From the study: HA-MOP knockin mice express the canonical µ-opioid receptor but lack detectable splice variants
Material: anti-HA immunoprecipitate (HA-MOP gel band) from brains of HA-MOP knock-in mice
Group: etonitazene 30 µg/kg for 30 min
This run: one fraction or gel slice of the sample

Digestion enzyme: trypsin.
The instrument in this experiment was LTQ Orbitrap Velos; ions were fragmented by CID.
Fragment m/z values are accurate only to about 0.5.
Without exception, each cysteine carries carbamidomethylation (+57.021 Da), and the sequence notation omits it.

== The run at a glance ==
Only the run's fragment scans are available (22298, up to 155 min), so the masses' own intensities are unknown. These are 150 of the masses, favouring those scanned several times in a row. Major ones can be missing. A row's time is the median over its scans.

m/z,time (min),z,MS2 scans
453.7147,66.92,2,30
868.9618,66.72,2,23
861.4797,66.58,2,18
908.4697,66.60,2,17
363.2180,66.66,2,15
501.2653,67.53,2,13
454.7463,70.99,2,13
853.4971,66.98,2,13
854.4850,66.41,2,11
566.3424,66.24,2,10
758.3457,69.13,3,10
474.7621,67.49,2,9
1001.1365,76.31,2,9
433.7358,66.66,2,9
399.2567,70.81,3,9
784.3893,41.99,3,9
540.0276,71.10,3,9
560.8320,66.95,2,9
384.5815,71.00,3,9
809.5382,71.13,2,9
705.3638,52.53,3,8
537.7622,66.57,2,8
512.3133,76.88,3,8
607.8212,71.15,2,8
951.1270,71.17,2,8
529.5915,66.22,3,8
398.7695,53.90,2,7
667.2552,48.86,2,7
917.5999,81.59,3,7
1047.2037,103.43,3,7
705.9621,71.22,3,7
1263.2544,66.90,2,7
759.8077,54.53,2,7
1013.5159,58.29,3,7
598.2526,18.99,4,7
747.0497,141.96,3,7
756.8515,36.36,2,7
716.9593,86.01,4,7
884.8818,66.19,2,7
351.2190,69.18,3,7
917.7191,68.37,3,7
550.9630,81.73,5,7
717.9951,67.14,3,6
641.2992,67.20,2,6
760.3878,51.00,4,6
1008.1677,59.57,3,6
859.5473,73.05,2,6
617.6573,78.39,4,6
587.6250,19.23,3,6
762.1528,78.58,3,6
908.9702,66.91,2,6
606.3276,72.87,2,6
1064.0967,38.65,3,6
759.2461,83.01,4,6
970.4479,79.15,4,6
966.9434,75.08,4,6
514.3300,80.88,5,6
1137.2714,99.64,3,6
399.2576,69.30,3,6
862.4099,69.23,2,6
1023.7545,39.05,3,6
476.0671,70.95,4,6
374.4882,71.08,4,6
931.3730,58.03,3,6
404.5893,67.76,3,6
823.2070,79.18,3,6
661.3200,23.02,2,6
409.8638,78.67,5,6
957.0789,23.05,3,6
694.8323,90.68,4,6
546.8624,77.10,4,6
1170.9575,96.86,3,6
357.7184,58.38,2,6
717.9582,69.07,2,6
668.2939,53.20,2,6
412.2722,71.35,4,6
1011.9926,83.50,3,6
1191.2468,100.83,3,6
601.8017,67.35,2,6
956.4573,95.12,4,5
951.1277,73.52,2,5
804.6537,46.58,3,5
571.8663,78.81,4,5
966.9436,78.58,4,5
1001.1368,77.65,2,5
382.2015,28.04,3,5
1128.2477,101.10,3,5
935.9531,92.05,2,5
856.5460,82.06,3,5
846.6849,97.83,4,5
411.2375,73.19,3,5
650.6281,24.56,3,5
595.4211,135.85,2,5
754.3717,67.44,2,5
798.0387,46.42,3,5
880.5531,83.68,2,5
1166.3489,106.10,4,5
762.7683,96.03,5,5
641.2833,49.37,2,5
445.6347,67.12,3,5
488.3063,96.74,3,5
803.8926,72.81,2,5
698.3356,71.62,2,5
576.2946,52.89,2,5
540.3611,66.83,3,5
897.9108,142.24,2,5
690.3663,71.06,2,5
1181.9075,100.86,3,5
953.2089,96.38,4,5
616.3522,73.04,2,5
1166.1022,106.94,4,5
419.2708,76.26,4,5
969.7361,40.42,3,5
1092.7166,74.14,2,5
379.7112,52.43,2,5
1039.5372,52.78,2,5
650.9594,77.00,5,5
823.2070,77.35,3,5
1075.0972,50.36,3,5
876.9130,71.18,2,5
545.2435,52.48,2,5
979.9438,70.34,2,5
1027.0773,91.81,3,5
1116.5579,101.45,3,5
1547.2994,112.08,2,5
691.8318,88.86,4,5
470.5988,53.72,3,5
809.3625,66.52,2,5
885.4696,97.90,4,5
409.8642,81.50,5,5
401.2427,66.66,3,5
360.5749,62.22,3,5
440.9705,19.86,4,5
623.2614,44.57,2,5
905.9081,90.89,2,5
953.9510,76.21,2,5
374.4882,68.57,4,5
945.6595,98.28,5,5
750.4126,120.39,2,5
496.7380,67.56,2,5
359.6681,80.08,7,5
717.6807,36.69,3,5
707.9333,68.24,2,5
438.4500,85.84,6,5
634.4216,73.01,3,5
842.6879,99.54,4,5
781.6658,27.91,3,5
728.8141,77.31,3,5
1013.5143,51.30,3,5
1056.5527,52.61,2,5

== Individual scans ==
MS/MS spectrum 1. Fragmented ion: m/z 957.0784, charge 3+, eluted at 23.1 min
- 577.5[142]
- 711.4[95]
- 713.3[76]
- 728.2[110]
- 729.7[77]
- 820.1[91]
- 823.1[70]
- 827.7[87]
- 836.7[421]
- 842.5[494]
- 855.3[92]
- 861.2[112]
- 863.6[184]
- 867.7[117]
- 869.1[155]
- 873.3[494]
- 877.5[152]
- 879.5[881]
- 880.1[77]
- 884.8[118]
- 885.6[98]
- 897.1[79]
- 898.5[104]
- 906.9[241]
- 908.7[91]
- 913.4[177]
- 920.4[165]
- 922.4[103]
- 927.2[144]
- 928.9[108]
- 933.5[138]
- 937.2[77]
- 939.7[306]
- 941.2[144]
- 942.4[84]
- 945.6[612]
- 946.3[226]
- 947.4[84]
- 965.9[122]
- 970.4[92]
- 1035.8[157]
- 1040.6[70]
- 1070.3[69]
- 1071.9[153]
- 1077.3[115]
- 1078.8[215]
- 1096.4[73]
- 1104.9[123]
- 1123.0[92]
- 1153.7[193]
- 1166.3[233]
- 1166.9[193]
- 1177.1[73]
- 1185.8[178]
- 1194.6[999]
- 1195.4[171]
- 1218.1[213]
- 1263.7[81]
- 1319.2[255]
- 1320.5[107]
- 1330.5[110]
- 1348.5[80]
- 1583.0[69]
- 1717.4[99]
Best candidate: SEQHGSSSGLSSSYGQHGSGSHQSSGHGR - fairly confident, 90%
Protein: Hornerin (HRNR, Q86YZ3, Homo sapiens), a common contaminant
Ion assignments:
y25^2+ 1194.6
y26^3+ 842.5
y18^2+ 906.9
y24^2+ 1166.3
y12 1153.7
y17^2+ 863.6
y21^2+ 1035.8
b22^2+ 1071.9
y12^2+ 577.5
y7 728.2
y7-17 711.4
b10 970.4
y16^2+ 820.1
b28^2+ 1348.5
b27^3+ 880.1
b7 713.3
y11 1096.4

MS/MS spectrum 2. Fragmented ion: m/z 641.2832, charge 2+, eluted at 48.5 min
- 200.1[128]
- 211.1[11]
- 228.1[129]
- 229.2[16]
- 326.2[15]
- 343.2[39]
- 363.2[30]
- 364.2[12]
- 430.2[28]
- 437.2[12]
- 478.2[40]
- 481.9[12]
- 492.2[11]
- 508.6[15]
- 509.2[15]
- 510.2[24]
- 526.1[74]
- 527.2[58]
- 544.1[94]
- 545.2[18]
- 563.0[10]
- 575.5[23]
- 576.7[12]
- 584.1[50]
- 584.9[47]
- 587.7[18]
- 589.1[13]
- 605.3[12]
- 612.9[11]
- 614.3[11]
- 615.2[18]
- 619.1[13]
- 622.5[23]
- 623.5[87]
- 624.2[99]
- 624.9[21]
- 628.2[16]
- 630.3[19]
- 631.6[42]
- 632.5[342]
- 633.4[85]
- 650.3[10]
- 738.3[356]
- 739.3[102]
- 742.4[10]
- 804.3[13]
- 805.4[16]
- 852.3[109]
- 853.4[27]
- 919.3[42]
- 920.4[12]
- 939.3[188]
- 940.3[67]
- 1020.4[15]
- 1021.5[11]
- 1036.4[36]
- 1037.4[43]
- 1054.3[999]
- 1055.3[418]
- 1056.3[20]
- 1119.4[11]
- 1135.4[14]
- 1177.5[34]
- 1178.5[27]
Best candidate: NIDSNPYDTDK - confident, 99%
Protein: Vesicle-fusing ATPase (Nsf, P46460)
Ion assignments:
y9 1054.3
y9 iso1 1055.3
y6 738.3
parent-18^2+ 632.5
y8 939.3
b2 228.1
a2 200.1
y7 852.3
y6 iso1 739.3
b6-17 or y5-17 624.2
b5 544.1
b5-18 526.1
y8 iso1 940.3
y10^2+ 584.1
y9-17 1037.4
b8 919.3
y4 478.2
b3 343.2
y9-18 1036.4
y3 363.2
b4 430.2
y7 iso1 853.4
b5 iso1 545.2
b9 1020.4
b10 1135.4
b7 804.3
b8 iso1 920.4
b9 iso1 1021.5

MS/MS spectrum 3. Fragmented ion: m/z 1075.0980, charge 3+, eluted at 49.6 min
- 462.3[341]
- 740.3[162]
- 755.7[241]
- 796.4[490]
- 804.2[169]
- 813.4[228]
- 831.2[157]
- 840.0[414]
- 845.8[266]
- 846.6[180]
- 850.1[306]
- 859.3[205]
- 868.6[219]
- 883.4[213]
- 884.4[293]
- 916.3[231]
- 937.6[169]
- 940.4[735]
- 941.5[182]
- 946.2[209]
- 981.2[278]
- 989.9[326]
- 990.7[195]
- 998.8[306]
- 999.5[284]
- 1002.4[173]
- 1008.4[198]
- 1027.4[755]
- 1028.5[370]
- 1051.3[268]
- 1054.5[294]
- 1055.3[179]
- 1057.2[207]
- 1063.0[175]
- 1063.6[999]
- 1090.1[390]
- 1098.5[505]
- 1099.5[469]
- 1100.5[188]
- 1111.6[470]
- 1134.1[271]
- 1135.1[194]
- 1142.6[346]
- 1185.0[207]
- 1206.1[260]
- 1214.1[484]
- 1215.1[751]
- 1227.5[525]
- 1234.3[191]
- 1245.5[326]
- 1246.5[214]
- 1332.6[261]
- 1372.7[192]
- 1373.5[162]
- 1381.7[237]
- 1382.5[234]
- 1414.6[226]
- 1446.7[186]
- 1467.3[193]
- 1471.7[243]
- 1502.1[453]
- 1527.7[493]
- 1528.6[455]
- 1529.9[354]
Best candidate: GGSGGSHGGGSGFGGESGGSYGGGEEASGSGGGYGGGSGK - fairly confident, 90%
Protein: Keratin, type I cytoskeletal 9 (KRT9, P35527, Homo sapiens) (or a close relative), a common contaminant
Ion assignments:
b26^2+ 1063.6
y13 1027.4
y12 940.4
y15 1227.5
y14 1098.5
y19 1527.7
y10 796.4
y27^2+ 1111.6
y19 iso1 1528.6
b21-18^2+ 840.0
b27-18^2+ 1090.1
y13 iso1 1028.5
b28^2+ 1142.6
y6 462.3
y24^2+ 989.9
b16 1245.5
b25^2+ 998.8
y25^2+ or b26-18^2+ 1054.5
y20^2+ 845.8
b17 1332.6
b34^2+ 1381.7
b22-18^2+ 868.6
b16 iso1 1246.5
y11 883.4
y28^2+ 1185.0
y37^3+ 1008.4
b37^2+ 1467.3
b34-18^2+ 1372.7
y12 iso1 941.5
b13 1002.4

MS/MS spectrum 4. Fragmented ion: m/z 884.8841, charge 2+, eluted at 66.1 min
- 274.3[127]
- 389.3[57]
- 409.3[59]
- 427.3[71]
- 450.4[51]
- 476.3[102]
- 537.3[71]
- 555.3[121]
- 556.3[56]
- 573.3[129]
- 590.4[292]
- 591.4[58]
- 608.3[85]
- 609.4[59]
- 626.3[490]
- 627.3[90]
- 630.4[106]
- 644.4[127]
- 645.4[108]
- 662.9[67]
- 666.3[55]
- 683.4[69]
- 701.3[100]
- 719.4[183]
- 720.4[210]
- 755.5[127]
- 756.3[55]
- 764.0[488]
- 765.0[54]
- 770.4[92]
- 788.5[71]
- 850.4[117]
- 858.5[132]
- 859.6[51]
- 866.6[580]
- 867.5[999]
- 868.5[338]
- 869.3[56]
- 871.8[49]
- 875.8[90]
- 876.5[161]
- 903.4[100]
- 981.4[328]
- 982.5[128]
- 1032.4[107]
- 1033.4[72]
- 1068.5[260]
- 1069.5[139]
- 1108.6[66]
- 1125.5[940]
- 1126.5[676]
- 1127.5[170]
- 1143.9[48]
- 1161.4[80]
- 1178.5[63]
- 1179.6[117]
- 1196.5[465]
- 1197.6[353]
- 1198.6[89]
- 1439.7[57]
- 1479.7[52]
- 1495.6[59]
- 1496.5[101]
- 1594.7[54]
Best candidate: ELSDQAGSDFENSDVR - confident, 99%
Protein: Heat shock 70 kDa protein 12A (Hspa12a, Q8K0U4)
Ion assignments:
y10 1125.5
y10 iso1 1126.5
y7 866.6
b6-18 626.3
y14^2+ 764.0
y11 1196.5
y11 iso1 1197.6
y8 981.4
y5 590.4
y9 1068.5
y13^2+ 720.4
y6 719.4
y9 iso1 1069.5
b5 573.3
y8 iso1 982.5
b6 644.4
y2 274.3
b5-18 555.3
b11 1179.6
y4 476.3
b7 701.3
b9 903.4
b8-18 770.4
parent-18^2+ 875.8
b11-18 1161.4
b8 788.5
b4-18 427.3
b7-18 683.4
y12^2+ 662.9
y10-17 1108.6
y11-18 1178.5
b14 1495.6
y5 iso1 591.4
y13 1439.7
y3 389.3
b15 1594.7

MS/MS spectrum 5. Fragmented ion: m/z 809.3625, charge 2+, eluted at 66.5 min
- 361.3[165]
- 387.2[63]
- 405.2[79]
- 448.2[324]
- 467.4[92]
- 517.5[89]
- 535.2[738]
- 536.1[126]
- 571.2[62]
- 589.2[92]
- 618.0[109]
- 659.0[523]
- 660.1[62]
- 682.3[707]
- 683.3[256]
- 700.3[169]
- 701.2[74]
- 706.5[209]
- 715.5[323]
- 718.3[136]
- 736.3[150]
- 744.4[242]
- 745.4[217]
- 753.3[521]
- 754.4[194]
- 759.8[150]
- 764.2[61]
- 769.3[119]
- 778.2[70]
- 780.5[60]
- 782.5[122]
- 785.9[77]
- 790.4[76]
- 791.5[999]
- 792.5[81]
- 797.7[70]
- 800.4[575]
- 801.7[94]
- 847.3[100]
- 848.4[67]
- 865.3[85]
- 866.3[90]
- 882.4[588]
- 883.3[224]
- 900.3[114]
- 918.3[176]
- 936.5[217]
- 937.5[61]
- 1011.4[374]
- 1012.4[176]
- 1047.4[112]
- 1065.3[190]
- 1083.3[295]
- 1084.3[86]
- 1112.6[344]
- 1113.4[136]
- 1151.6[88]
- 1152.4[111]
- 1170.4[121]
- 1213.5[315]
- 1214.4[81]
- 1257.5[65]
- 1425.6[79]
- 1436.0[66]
Best candidate: STSETTEEAFSSSVR - confident, 99%
Protein: MICOS complex subunit Mic60 (Immt, Q8CAQ8)
Ion assignments:
y5 535.2
y6 682.3
y8 882.4
parent-18^2+ 800.4
y7 753.3
y9 1011.4
y10 1112.6
y4 448.2
y13^2+ 715.5
y11 1213.5
b10 1083.3
y6 iso1 683.3
y8 iso1 883.3
b9 936.5
y7 iso1 754.4
b10-18 1065.3
b9-18 918.3
y9 iso1 1012.4
y3 361.3
b7 736.3
b7-18 718.3
y5 iso1 536.1
b11 1170.4
b11-18 1152.4
b8-18 847.3
b6-18 589.2
b10 iso1 1084.3
b8 or y8-17 865.3
y11 iso1 1214.4
b14-18 1425.6
b4 405.2
b8-18 iso1 848.4
b12 1257.5
b4-18 387.2
b9 iso1 937.5

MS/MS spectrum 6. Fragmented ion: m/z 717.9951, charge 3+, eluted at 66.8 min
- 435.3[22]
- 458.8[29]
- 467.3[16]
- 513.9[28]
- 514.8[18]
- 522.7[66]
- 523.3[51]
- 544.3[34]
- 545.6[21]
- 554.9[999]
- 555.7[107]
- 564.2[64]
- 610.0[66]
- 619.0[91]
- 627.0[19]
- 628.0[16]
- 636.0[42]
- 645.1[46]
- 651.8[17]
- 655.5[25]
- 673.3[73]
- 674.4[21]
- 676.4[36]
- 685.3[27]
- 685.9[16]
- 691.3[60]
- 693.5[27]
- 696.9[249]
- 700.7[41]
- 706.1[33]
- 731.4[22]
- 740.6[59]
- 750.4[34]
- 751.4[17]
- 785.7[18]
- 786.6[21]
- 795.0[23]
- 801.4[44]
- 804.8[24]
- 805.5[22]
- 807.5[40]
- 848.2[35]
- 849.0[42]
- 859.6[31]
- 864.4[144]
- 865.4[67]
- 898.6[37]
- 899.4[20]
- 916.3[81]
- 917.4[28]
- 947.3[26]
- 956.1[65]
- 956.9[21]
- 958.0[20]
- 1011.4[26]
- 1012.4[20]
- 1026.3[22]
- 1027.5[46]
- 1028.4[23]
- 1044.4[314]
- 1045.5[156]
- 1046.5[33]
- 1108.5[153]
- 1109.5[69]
Best candidate: LKNTSEQDQPM(+15.99)GGWEM(+15.99)IR - confident, 99%
Protein: Lamin-B1 (Lmnb1, P14733)
Ion assignments:
y9^2+ 554.9
b9 1044.4
b9 iso1 1045.5
y9 1108.5
y7 864.4
y10^2+ 619.0
b8 916.3
y9 iso1 1109.5
y7 iso1 865.4
y4 564.2
b7 801.4
y11^2+ 676.4
b5 544.3
y5 750.4
b8 iso1 917.4
y8 1011.4
y13^2+ 804.8
y8 iso1 1012.4
y5 iso1 751.4

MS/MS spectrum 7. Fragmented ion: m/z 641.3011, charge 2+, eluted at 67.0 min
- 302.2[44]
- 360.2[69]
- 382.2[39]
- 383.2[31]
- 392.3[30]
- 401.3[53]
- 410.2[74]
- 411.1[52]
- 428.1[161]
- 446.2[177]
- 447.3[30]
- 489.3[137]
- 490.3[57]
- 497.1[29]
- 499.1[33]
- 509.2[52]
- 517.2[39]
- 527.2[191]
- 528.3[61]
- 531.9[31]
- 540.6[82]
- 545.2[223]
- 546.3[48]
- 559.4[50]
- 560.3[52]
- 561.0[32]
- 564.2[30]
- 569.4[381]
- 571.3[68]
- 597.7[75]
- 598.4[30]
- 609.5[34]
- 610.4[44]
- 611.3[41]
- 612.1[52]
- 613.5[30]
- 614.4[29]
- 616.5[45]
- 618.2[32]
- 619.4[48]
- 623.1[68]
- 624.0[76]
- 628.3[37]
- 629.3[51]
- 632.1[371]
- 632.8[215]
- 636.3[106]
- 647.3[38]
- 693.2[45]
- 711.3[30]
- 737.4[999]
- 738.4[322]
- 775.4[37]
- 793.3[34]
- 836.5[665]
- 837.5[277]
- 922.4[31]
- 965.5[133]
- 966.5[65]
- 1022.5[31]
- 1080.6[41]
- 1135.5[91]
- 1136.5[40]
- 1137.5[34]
Best candidate: SGN(+0.98)GEVTFENVK - confident, 98%
Protein: Electrogenic aspartate/glutamate antiporter SLC25A12, mitochondrial (Slc25a12, Q8BH59)
Ion assignments:
y6 737.4
y7 836.5
y10^2+ 569.4
parent-18^2+ 632.1
y6 iso1 738.4
y7 iso1 837.5
b6 545.2
b6-18 527.2
b5 446.2
b5-18 428.1
y4 489.3
y8 965.5
y5 636.3
b11 1135.5
y3 360.2
y8 iso1 966.5
y4 iso1 490.3
b7-17 629.3
b6 iso1 546.3
b11 iso1 1136.5
a6 517.2
b8-18 775.4
b7-18 628.3
b8 793.3
y9 1022.5
b9 922.4
b5 iso1 447.3

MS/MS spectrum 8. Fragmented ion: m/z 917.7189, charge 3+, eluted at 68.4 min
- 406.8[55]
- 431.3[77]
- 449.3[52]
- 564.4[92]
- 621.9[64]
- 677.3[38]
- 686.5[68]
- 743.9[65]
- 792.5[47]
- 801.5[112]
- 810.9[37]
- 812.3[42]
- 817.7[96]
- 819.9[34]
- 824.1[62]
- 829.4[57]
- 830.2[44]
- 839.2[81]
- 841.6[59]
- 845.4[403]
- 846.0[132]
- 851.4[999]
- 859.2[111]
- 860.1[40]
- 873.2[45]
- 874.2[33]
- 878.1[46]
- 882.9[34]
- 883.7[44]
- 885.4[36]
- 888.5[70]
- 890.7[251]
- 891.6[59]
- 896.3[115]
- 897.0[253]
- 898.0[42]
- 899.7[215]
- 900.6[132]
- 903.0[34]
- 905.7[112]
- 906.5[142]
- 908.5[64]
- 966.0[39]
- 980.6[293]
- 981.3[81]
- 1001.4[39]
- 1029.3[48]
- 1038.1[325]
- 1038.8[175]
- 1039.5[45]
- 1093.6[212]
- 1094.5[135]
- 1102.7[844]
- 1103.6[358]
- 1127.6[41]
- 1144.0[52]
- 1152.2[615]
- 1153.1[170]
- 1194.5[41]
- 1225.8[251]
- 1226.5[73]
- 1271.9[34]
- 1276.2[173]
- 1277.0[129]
Best candidate: SLTM(+15.99)VEDNEDDDEDGEELLHHHR - confident, 99%
Protein: Prelamin-A/C (Lmna, P48678)
Ion assignments:
y21^3+ 851.4
y18^2+ 1102.7
y19^2+ or b20^2+ 1152.2
y17^2+ 1038.1
y16^2+ 980.6
b16-18^2+ 897.0
y20^2+ 1225.8
y18-18^2+ 1093.6
y21^2+ 1276.2
b8 906.5
b16^2+ 905.7
y13^2+ 801.5
y14^2+ 859.2
y20^3+ 817.7
y9^2+ 564.4
y12^2+ 743.9
y10^2+ 621.9
b15^2+ 841.6
y6^2+ 406.8
y9 1127.6
b6 677.3

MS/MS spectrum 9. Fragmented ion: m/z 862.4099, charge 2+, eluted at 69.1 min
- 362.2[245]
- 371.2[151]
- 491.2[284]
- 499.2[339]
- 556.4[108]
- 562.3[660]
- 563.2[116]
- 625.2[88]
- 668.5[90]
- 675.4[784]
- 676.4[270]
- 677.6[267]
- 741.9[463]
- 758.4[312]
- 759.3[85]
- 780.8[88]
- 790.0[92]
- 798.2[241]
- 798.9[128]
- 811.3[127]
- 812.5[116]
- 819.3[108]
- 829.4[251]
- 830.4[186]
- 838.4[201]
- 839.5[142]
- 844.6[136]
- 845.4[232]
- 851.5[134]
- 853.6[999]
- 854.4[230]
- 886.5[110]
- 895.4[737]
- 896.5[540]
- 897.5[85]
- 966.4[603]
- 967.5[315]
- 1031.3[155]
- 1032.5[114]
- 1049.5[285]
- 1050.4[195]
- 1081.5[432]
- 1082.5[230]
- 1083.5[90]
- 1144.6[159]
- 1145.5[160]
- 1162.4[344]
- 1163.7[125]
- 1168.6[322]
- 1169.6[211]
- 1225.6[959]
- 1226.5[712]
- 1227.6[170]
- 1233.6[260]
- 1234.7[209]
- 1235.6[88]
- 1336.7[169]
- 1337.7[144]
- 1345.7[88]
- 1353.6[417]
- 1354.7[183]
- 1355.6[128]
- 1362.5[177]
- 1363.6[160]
Best candidate: AGLEQGSDAGYLAESQK - confident, 99%
Protein: Trifunctional enzyme subunit alpha, mitochondrial (Hadha, Q8BMS1)
Ion assignments:
parent-18^2+ 853.6
y12 1225.6
y6 675.4
y8 895.4
y12 iso1 1226.5
y5 562.3
y9 966.4
y8 iso1 896.5
y14^2+ 741.9
y10 1081.5
y13 1353.6
b12 1162.4
b5 499.2
y11 1168.6
y9 iso1 967.5
b8 758.4
b11 1049.5
y4 491.2
y6 iso1 676.4
b13 1233.6
b9 829.4
y3 362.2
y10 iso1 1082.5
y11 iso1 1169.6
b13 iso1 1234.7
y7 838.4
b11 iso1 1050.4
y13 iso1 1354.7
b14 1362.5
y13-17 1336.7
b14 iso1 1363.6
b12-17 1145.5
b12-18 1144.6
b4 371.2
y13-17 iso1 1337.7
b9-18 811.3
y5 iso1 563.2
b10 886.5
b6 556.4
b7-18 625.2
b14-17 1345.7
b8 iso1 759.3

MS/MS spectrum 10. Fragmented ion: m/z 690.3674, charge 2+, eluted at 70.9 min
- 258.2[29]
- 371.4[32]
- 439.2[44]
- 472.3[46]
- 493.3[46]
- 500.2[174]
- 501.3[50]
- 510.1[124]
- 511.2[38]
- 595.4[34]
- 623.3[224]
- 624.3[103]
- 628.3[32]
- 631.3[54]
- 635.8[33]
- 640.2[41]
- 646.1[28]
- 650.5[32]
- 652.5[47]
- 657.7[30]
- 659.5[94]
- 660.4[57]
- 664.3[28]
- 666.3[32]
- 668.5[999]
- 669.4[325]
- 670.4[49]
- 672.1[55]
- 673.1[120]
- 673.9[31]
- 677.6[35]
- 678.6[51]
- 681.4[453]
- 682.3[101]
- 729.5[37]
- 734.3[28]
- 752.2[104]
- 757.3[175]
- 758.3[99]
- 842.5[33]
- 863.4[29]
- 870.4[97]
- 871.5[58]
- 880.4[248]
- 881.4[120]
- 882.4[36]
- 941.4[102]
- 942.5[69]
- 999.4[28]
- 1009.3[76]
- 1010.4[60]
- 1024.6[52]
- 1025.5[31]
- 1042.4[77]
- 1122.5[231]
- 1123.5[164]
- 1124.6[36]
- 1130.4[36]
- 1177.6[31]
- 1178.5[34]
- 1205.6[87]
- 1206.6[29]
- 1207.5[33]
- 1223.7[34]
Best candidate: TRLEQEIATYR - confident, 99%
Protein: Keratin, type I cytoskeletal 14 (KRT14, P02533, Homo sapiens) (or a close relative), a common contaminant
Ion assignments:
parent-18^2+ 681.4
y7 880.4
y9 1122.5
y5 623.3
b6 757.3
b4 500.2
y9 iso1 1123.5
y4 510.1
y7 iso1 881.4
y6 752.2
y5 iso1 624.3
b8 941.4
b6 iso1 758.3
b7 870.4
b10 1205.6
b9 1042.4
y8 1009.3
b8 iso1 942.5
y8 iso1 1010.4
b7 iso1 871.5
b9-18 1024.6
b4 iso1 501.3
a4 472.3
y3 439.2
y4 iso1 511.2
b5 628.3
b10 iso1 1206.6
y7-17 863.4
y6-18 734.3

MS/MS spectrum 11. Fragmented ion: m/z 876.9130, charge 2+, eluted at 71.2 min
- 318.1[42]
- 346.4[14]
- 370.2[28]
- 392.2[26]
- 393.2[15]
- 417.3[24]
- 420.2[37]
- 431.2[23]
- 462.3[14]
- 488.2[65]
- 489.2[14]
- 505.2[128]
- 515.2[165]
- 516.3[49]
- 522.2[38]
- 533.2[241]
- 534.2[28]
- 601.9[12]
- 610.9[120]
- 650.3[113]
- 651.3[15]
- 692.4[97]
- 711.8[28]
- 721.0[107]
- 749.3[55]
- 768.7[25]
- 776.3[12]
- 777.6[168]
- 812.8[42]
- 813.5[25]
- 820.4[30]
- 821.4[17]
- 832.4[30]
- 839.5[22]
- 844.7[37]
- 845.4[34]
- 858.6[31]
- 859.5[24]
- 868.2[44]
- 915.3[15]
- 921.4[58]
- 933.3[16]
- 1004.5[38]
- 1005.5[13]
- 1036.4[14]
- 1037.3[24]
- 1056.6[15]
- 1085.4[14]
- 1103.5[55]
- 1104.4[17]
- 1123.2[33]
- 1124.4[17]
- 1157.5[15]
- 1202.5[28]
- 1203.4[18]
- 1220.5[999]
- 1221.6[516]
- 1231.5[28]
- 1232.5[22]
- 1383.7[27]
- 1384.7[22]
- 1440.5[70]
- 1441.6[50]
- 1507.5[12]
Best candidate: GAALGYPSDTAVQEM(+15.99)AR - confident, 99%
Protein: Embryonal Fyn-associated substrate (Efs, Q64355)
Ion assignments:
y11 1220.5
y11 iso1 1221.6
b6 533.2
y14^2+ 777.6
b6-18 515.2
y4-17 or a6 505.2
y11^2+ 610.9
y5 650.3
y13^2+ 721.0
y12^2+ 692.4
y13 1440.5
y8 921.4
y6 749.3
b12 1103.5
y13 iso1 1441.6
b6-18 iso1 516.3
y15^2+ 812.8
b11 1004.5
y4 522.2
y7 820.4
b9 832.4
b6 iso1 534.2
y11-18 1202.5
b5 370.2
b13 1231.5
y12 1383.7
b13 iso1 1232.5
y12 iso1 1384.7
b12 iso1 1104.4
y7 iso1 821.4
y5 iso1 651.3
b11 iso1 1005.5

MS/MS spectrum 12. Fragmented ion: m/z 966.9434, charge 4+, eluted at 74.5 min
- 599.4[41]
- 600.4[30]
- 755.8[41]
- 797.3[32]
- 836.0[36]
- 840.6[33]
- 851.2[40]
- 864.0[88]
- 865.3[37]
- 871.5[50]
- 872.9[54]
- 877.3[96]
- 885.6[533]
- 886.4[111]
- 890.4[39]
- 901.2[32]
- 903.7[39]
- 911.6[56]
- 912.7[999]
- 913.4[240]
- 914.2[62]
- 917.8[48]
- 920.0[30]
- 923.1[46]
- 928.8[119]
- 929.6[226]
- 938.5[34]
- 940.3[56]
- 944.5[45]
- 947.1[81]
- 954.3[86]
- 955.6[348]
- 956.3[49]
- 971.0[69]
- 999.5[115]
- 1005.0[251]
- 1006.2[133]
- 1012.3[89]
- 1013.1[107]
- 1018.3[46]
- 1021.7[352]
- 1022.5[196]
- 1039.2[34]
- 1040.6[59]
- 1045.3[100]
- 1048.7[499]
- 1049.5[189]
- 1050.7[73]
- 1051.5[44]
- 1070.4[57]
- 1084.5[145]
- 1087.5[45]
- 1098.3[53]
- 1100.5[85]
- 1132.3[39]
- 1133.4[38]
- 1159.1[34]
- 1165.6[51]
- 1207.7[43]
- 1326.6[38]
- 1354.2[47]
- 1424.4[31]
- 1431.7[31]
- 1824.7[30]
Best candidate: DLDENEVERPEEENASANPPSGIEEEAAEN(+0.98)GVAKPK - leaning, 65%
Protein: Pre-mRNA 3'-end-processing factor FIP1 (Fip1l1, Q9D824), if the peptide is right
Ion assignments:
y18^2+ 912.7
b15^2+ 885.6
y21^2+ 1048.7
b18^2+ 1021.7
b17-18^2+ 955.6
y20^2+ 1005.0
y22^2+ 1084.5
b16^2+ 928.8
y17^2+ 864.0
b9 1100.5
b8 944.5
y6 599.4
b11 1326.6
b7-18 797.3
b26-18^2+ 1431.7

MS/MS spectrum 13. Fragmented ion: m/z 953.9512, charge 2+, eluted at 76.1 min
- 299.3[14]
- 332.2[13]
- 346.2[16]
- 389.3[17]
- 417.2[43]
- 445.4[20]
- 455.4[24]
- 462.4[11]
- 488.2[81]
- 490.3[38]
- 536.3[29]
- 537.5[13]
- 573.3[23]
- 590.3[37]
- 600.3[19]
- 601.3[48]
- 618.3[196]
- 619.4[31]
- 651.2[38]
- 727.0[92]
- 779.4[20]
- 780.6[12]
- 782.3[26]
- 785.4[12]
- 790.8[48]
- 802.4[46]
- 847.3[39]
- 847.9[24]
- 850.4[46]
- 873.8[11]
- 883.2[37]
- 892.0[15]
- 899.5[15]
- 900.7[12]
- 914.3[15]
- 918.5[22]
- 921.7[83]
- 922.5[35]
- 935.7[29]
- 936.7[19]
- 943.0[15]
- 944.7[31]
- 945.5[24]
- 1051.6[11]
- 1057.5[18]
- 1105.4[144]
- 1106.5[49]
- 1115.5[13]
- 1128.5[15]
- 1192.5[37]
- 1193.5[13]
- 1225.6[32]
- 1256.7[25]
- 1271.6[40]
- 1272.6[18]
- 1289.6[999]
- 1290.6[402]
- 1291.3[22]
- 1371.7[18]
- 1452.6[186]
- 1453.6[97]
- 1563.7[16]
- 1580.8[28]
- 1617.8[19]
Best candidate: AAALQYPSPSAAQDM(+15.99)VDR - confident, 99%
Protein: Breast cancer anti-estrogen resistance protein 1 (Bcar1, Q61140)
Ion assignments:
y12 1289.6
y12 iso1 1290.6
b6 618.3
y13 1452.6
y10 1105.4
y13 iso1 1453.6
y13^2+ 727.0
y10 iso1 1106.5
y14^2+ 790.8
b6-17 601.3
b8 802.4
y7 850.4
y12-18 1271.6
y5 651.2
y11 1192.5
a6 590.3
y16^2+ 883.2
b6 iso1 619.4
y4 536.3
y14 1580.8
b13 1256.7
y15^2+ 847.9
b5 455.4
y17^2+ 918.5
b6-18 600.3
b14 1371.7
b11 1057.5
b12 1128.5
y11 iso1 1193.5
b8-17 785.4

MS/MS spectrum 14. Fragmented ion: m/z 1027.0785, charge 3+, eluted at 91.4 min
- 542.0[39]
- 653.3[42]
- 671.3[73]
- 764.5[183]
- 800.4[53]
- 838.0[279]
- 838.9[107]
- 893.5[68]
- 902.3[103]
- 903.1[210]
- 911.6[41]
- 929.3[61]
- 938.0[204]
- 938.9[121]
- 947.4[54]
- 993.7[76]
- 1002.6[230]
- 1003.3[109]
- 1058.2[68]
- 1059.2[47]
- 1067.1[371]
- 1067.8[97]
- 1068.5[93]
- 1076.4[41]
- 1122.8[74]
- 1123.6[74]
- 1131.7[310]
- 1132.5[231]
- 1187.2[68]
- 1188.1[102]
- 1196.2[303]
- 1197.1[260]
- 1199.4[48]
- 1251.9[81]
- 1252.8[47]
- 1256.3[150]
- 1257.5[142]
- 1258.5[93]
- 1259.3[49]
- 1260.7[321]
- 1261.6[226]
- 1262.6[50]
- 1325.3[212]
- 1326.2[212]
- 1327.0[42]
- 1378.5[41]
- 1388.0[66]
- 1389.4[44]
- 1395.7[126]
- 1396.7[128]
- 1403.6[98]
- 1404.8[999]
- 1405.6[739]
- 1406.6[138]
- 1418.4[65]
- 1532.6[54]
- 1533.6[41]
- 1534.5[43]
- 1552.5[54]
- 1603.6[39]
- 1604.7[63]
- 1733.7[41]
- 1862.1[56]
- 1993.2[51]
Best candidate: EN(+0.98)GEEEEEEEAEFGEEDLFHQQGDPR - fairly confident, 90%
Protein: Lamin-B2 (Lmnb2, P21619)
Ion assignments:
b24^2+ 1404.8
y18^2+ 1067.1
y21^2+ 1260.7
y19^2+ 1131.7
y20^2+ 1196.2
y14^2+ 838.0
y17^2+ 1002.6
y22^2+ 1325.3
y16^2+ 938.0
y13^2+ 764.5
b24-18^2+ 1395.7
y15^2+ 902.3
y21-18^2+ or y21-17^2+ 1251.9
y15-18^2+ 893.5
y24^2+ 1418.4
b8 947.4
b13 1552.5
b7-18 800.4
y23^2+ 1389.4
b13-18 1534.5
b9 1076.4

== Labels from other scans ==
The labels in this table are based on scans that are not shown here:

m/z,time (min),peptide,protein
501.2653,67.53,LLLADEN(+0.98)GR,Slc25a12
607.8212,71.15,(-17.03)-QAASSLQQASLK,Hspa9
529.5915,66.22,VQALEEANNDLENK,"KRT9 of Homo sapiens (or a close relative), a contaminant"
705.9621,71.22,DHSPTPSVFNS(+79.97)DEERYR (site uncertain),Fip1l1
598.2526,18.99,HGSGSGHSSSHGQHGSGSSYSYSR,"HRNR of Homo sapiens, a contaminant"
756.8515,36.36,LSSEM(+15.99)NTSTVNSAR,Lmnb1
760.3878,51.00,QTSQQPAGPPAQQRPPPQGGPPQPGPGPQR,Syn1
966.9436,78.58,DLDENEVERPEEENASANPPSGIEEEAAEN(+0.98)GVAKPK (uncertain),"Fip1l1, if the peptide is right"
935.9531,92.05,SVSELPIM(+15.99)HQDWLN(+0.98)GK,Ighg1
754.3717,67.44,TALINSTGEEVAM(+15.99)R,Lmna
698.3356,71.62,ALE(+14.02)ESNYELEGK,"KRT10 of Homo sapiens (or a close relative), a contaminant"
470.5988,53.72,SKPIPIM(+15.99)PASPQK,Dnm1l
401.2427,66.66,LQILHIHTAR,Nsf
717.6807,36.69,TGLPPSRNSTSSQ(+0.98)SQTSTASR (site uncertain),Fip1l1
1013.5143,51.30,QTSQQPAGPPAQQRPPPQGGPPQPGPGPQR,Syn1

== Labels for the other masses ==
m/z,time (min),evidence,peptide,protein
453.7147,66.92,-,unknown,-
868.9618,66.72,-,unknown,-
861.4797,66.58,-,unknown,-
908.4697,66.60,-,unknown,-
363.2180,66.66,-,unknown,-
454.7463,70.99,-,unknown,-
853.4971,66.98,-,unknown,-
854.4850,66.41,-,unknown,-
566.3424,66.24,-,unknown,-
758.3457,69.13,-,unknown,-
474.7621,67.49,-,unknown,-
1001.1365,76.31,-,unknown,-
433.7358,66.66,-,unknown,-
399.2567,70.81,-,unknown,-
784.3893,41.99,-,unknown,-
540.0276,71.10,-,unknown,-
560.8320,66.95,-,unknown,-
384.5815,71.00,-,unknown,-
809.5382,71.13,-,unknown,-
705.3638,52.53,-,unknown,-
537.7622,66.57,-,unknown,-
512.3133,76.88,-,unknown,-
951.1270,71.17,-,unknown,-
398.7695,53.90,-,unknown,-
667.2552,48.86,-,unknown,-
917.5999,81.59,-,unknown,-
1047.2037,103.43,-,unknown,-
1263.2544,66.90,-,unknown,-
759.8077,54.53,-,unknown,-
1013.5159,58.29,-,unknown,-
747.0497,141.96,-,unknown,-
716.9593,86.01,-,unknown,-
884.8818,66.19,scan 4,ELSDQAGSDFENSDVR,Hspa12a
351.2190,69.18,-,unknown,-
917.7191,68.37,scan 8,SLTM(+15.99)VEDNEDDDEDGEELLHHHR,Lmna
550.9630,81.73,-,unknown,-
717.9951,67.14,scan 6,LKNTSEQDQPM(+15.99)GGWEM(+15.99)IR,Lmnb1
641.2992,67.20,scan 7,SGN(+0.98)GEVTFENVK,Slc25a12
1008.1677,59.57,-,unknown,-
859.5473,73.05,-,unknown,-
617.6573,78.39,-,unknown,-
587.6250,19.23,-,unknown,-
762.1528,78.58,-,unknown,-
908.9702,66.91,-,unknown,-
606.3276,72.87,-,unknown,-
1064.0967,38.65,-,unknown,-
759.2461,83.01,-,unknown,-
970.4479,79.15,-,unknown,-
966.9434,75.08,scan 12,DLDENEVERPEEENASANPPSGIEEEAAEN(+0.98)GVAKPK (uncertain),"Fip1l1, if the peptide is right"
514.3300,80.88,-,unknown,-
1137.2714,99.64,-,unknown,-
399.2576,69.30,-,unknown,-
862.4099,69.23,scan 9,AGLEQGSDAGYLAESQK,Hadha
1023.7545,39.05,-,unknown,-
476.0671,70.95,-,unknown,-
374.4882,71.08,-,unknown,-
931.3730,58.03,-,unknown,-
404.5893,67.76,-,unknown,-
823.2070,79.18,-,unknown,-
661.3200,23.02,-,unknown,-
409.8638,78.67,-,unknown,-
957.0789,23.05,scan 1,SEQHGSSSGLSSSYGQHGSGSHQSSGHGR,"HRNR of Homo sapiens, a contaminant"
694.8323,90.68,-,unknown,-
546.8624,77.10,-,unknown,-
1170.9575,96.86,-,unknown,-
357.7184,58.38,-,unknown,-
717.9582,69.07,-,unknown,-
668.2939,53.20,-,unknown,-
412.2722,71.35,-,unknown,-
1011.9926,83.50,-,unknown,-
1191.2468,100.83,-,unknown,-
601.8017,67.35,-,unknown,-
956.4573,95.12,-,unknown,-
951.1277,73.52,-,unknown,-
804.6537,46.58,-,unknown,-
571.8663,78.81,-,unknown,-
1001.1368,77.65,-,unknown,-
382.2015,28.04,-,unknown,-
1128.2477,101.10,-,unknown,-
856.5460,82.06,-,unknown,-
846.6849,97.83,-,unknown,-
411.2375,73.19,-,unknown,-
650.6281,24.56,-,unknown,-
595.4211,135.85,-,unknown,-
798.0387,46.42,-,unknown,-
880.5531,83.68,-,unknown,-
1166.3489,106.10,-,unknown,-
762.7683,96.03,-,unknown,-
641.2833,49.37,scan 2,NIDSNPYDTDK,Nsf
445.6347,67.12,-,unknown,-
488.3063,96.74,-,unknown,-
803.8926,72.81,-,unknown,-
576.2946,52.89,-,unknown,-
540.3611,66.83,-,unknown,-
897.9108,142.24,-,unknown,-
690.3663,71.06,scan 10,TRLEQEIATYR,"KRT14 of Homo sapiens (or a close relative), a contaminant"
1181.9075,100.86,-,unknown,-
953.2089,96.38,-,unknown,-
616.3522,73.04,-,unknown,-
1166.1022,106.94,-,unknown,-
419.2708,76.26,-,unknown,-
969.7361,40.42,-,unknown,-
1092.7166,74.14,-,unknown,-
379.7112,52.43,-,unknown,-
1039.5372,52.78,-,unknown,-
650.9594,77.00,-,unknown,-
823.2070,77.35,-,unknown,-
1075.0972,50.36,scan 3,GGSGGSHGGGSGFGGESGGSYGGGEEASGSGGGYGGGSGK,"KRT9 of Homo sapiens (or a close relative), a contaminant"
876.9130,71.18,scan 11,GAALGYPSDTAVQEM(+15.99)AR,Efs
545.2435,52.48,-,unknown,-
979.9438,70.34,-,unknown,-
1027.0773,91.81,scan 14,EN(+0.98)GEEEEEEEAEFGEEDLFHQQGDPR,Lmnb2
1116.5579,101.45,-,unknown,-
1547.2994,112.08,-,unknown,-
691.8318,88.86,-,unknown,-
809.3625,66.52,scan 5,STSETTEEAFSSSVR,Immt
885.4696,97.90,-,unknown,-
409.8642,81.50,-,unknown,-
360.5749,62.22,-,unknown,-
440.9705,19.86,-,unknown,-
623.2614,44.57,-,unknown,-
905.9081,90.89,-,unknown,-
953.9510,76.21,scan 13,AAALQYPSPSAAQDM(+15.99)VDR,Bcar1
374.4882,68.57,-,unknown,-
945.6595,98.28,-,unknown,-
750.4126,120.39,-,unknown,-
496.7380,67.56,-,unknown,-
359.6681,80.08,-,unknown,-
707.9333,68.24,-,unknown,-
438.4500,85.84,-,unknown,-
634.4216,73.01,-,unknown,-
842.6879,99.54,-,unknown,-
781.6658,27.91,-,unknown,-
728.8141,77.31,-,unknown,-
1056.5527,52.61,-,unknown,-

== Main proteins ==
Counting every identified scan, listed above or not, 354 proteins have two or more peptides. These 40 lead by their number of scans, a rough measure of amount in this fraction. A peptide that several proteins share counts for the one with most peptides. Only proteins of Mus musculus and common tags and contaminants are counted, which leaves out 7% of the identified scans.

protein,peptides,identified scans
"Trypsin (P00761, Sus scrofa), a common contaminant",22,229
"Lamin-B1 (Lmnb1, P14733)",55,154
"Keratin, type II cytoskeletal 1 (KRT1, P04264, Homo sapiens), a common contaminant",40,120
"Keratin, type I cytoskeletal 9 (KRT9, P35527, Homo sapiens), a common contaminant",39,111
"Heat shock cognate 71 kDa protein (Hspa8, P63017)",39,103
"Lamin-B2 (Lmnb2, P21619)",42,100
"Vesicle-fusing ATPase (Nsf, P46460)",47,99
"Synapsin-1 (Syn1, O88935)",30,83
"Neurofilament light polypeptide (Nefl, P08551)",39,81
"Albumin (ALB, P02769, Bos taurus), a common contaminant",40,80
"Albumin (Alb, P07724)",38,80
"Prelamin-A/C (Lmna, P48678)",38,78
"Electrogenic aspartate/glutamate antiporter SLC25A12, mitochondrial (Slc25a12, Q8BH59)",34,70
"Hornerin (HRNR, Q86YZ3, Homo sapiens), a common contaminant",16,70
"Stress-70 protein, mitochondrial (Hspa9, P38647)",29,66
"Keratin, type II cytoskeletal 2 epidermal (KRT2, P35908, Homo sapiens), a common contaminant",38,65
"Aconitate hydratase, mitochondrial (Aco2, Q99KI0)",32,63
"Keratin, type I cytoskeletal 10 (KRT10, P13645, Homo sapiens), a common contaminant",33,60
"Pre-mRNA 3'-end-processing factor FIP1 (Fip1l1, Q9D824)",19,59
"MICOS complex subunit Mic60 (Immt, Q8CAQ8)",33,57
"SH2 domain-containing protein 3C (Sh2d3c, Q9QZS8)",28,51
"Heat shock 70 kDa protein 12A (Hspa12a, Q8K0U4)",31,49
"Rho GTPase-activating protein 26 (Arhgap26, Q6ZQ82)",27,44
"Dihydropyrimidinase-related protein 2 (Dpysl2, O08553)",22,42
"Dynamin-1-like protein (Dnm1l, Q8K1M6)",26,41
"Serine/threonine-protein kinase DCLK1 (Dclk1, Q9JLM8)",23,41
"Endoplasmic reticulum chaperone BiP (Hspa5, P20029)",30,40
"V-type proton ATPase catalytic subunit A (Atp6v1a, P50516)",29,40
"ATP-dependent RNA helicase DDX3X (Ddx3x, Q62167)",28,39
"Probable ATP-dependent RNA helicase DDX41 (Ddx41, Q91VN6)",27,37
"Tripartite motif-containing protein 3 (Trim3, Q9R1R2)",25,37
"Lamina-associated polypeptide 2, isoforms alpha/zeta (Tmpo, Q61033)",23,37
"Immunoglobulin heavy constant mu (Ighm, P01872)",19,37
"Synapsin-2 (Syn2, Q64332)",16,36
"Cleavage and polyadenylation specificity factor subunit 3 (Cpsf3, Q9QXK7)",23,35
"Embryonal Fyn-associated substrate (Efs, Q64355)",20,32
"Protein-glutamine gamma-glutamyltransferase 2 (Tgm2, P21981)",23,31
"ATP-dependent 6-phosphofructokinase, platelet type (Pfkp, Q9WUA3)",20,31
"Myristoylated alanine-rich C-kinase substrate (Marcks, P26645)",12,31
"Sodium/potassium-transporting ATPase subunit alpha-3 (Atp1a3, Q6PIC6)",23,30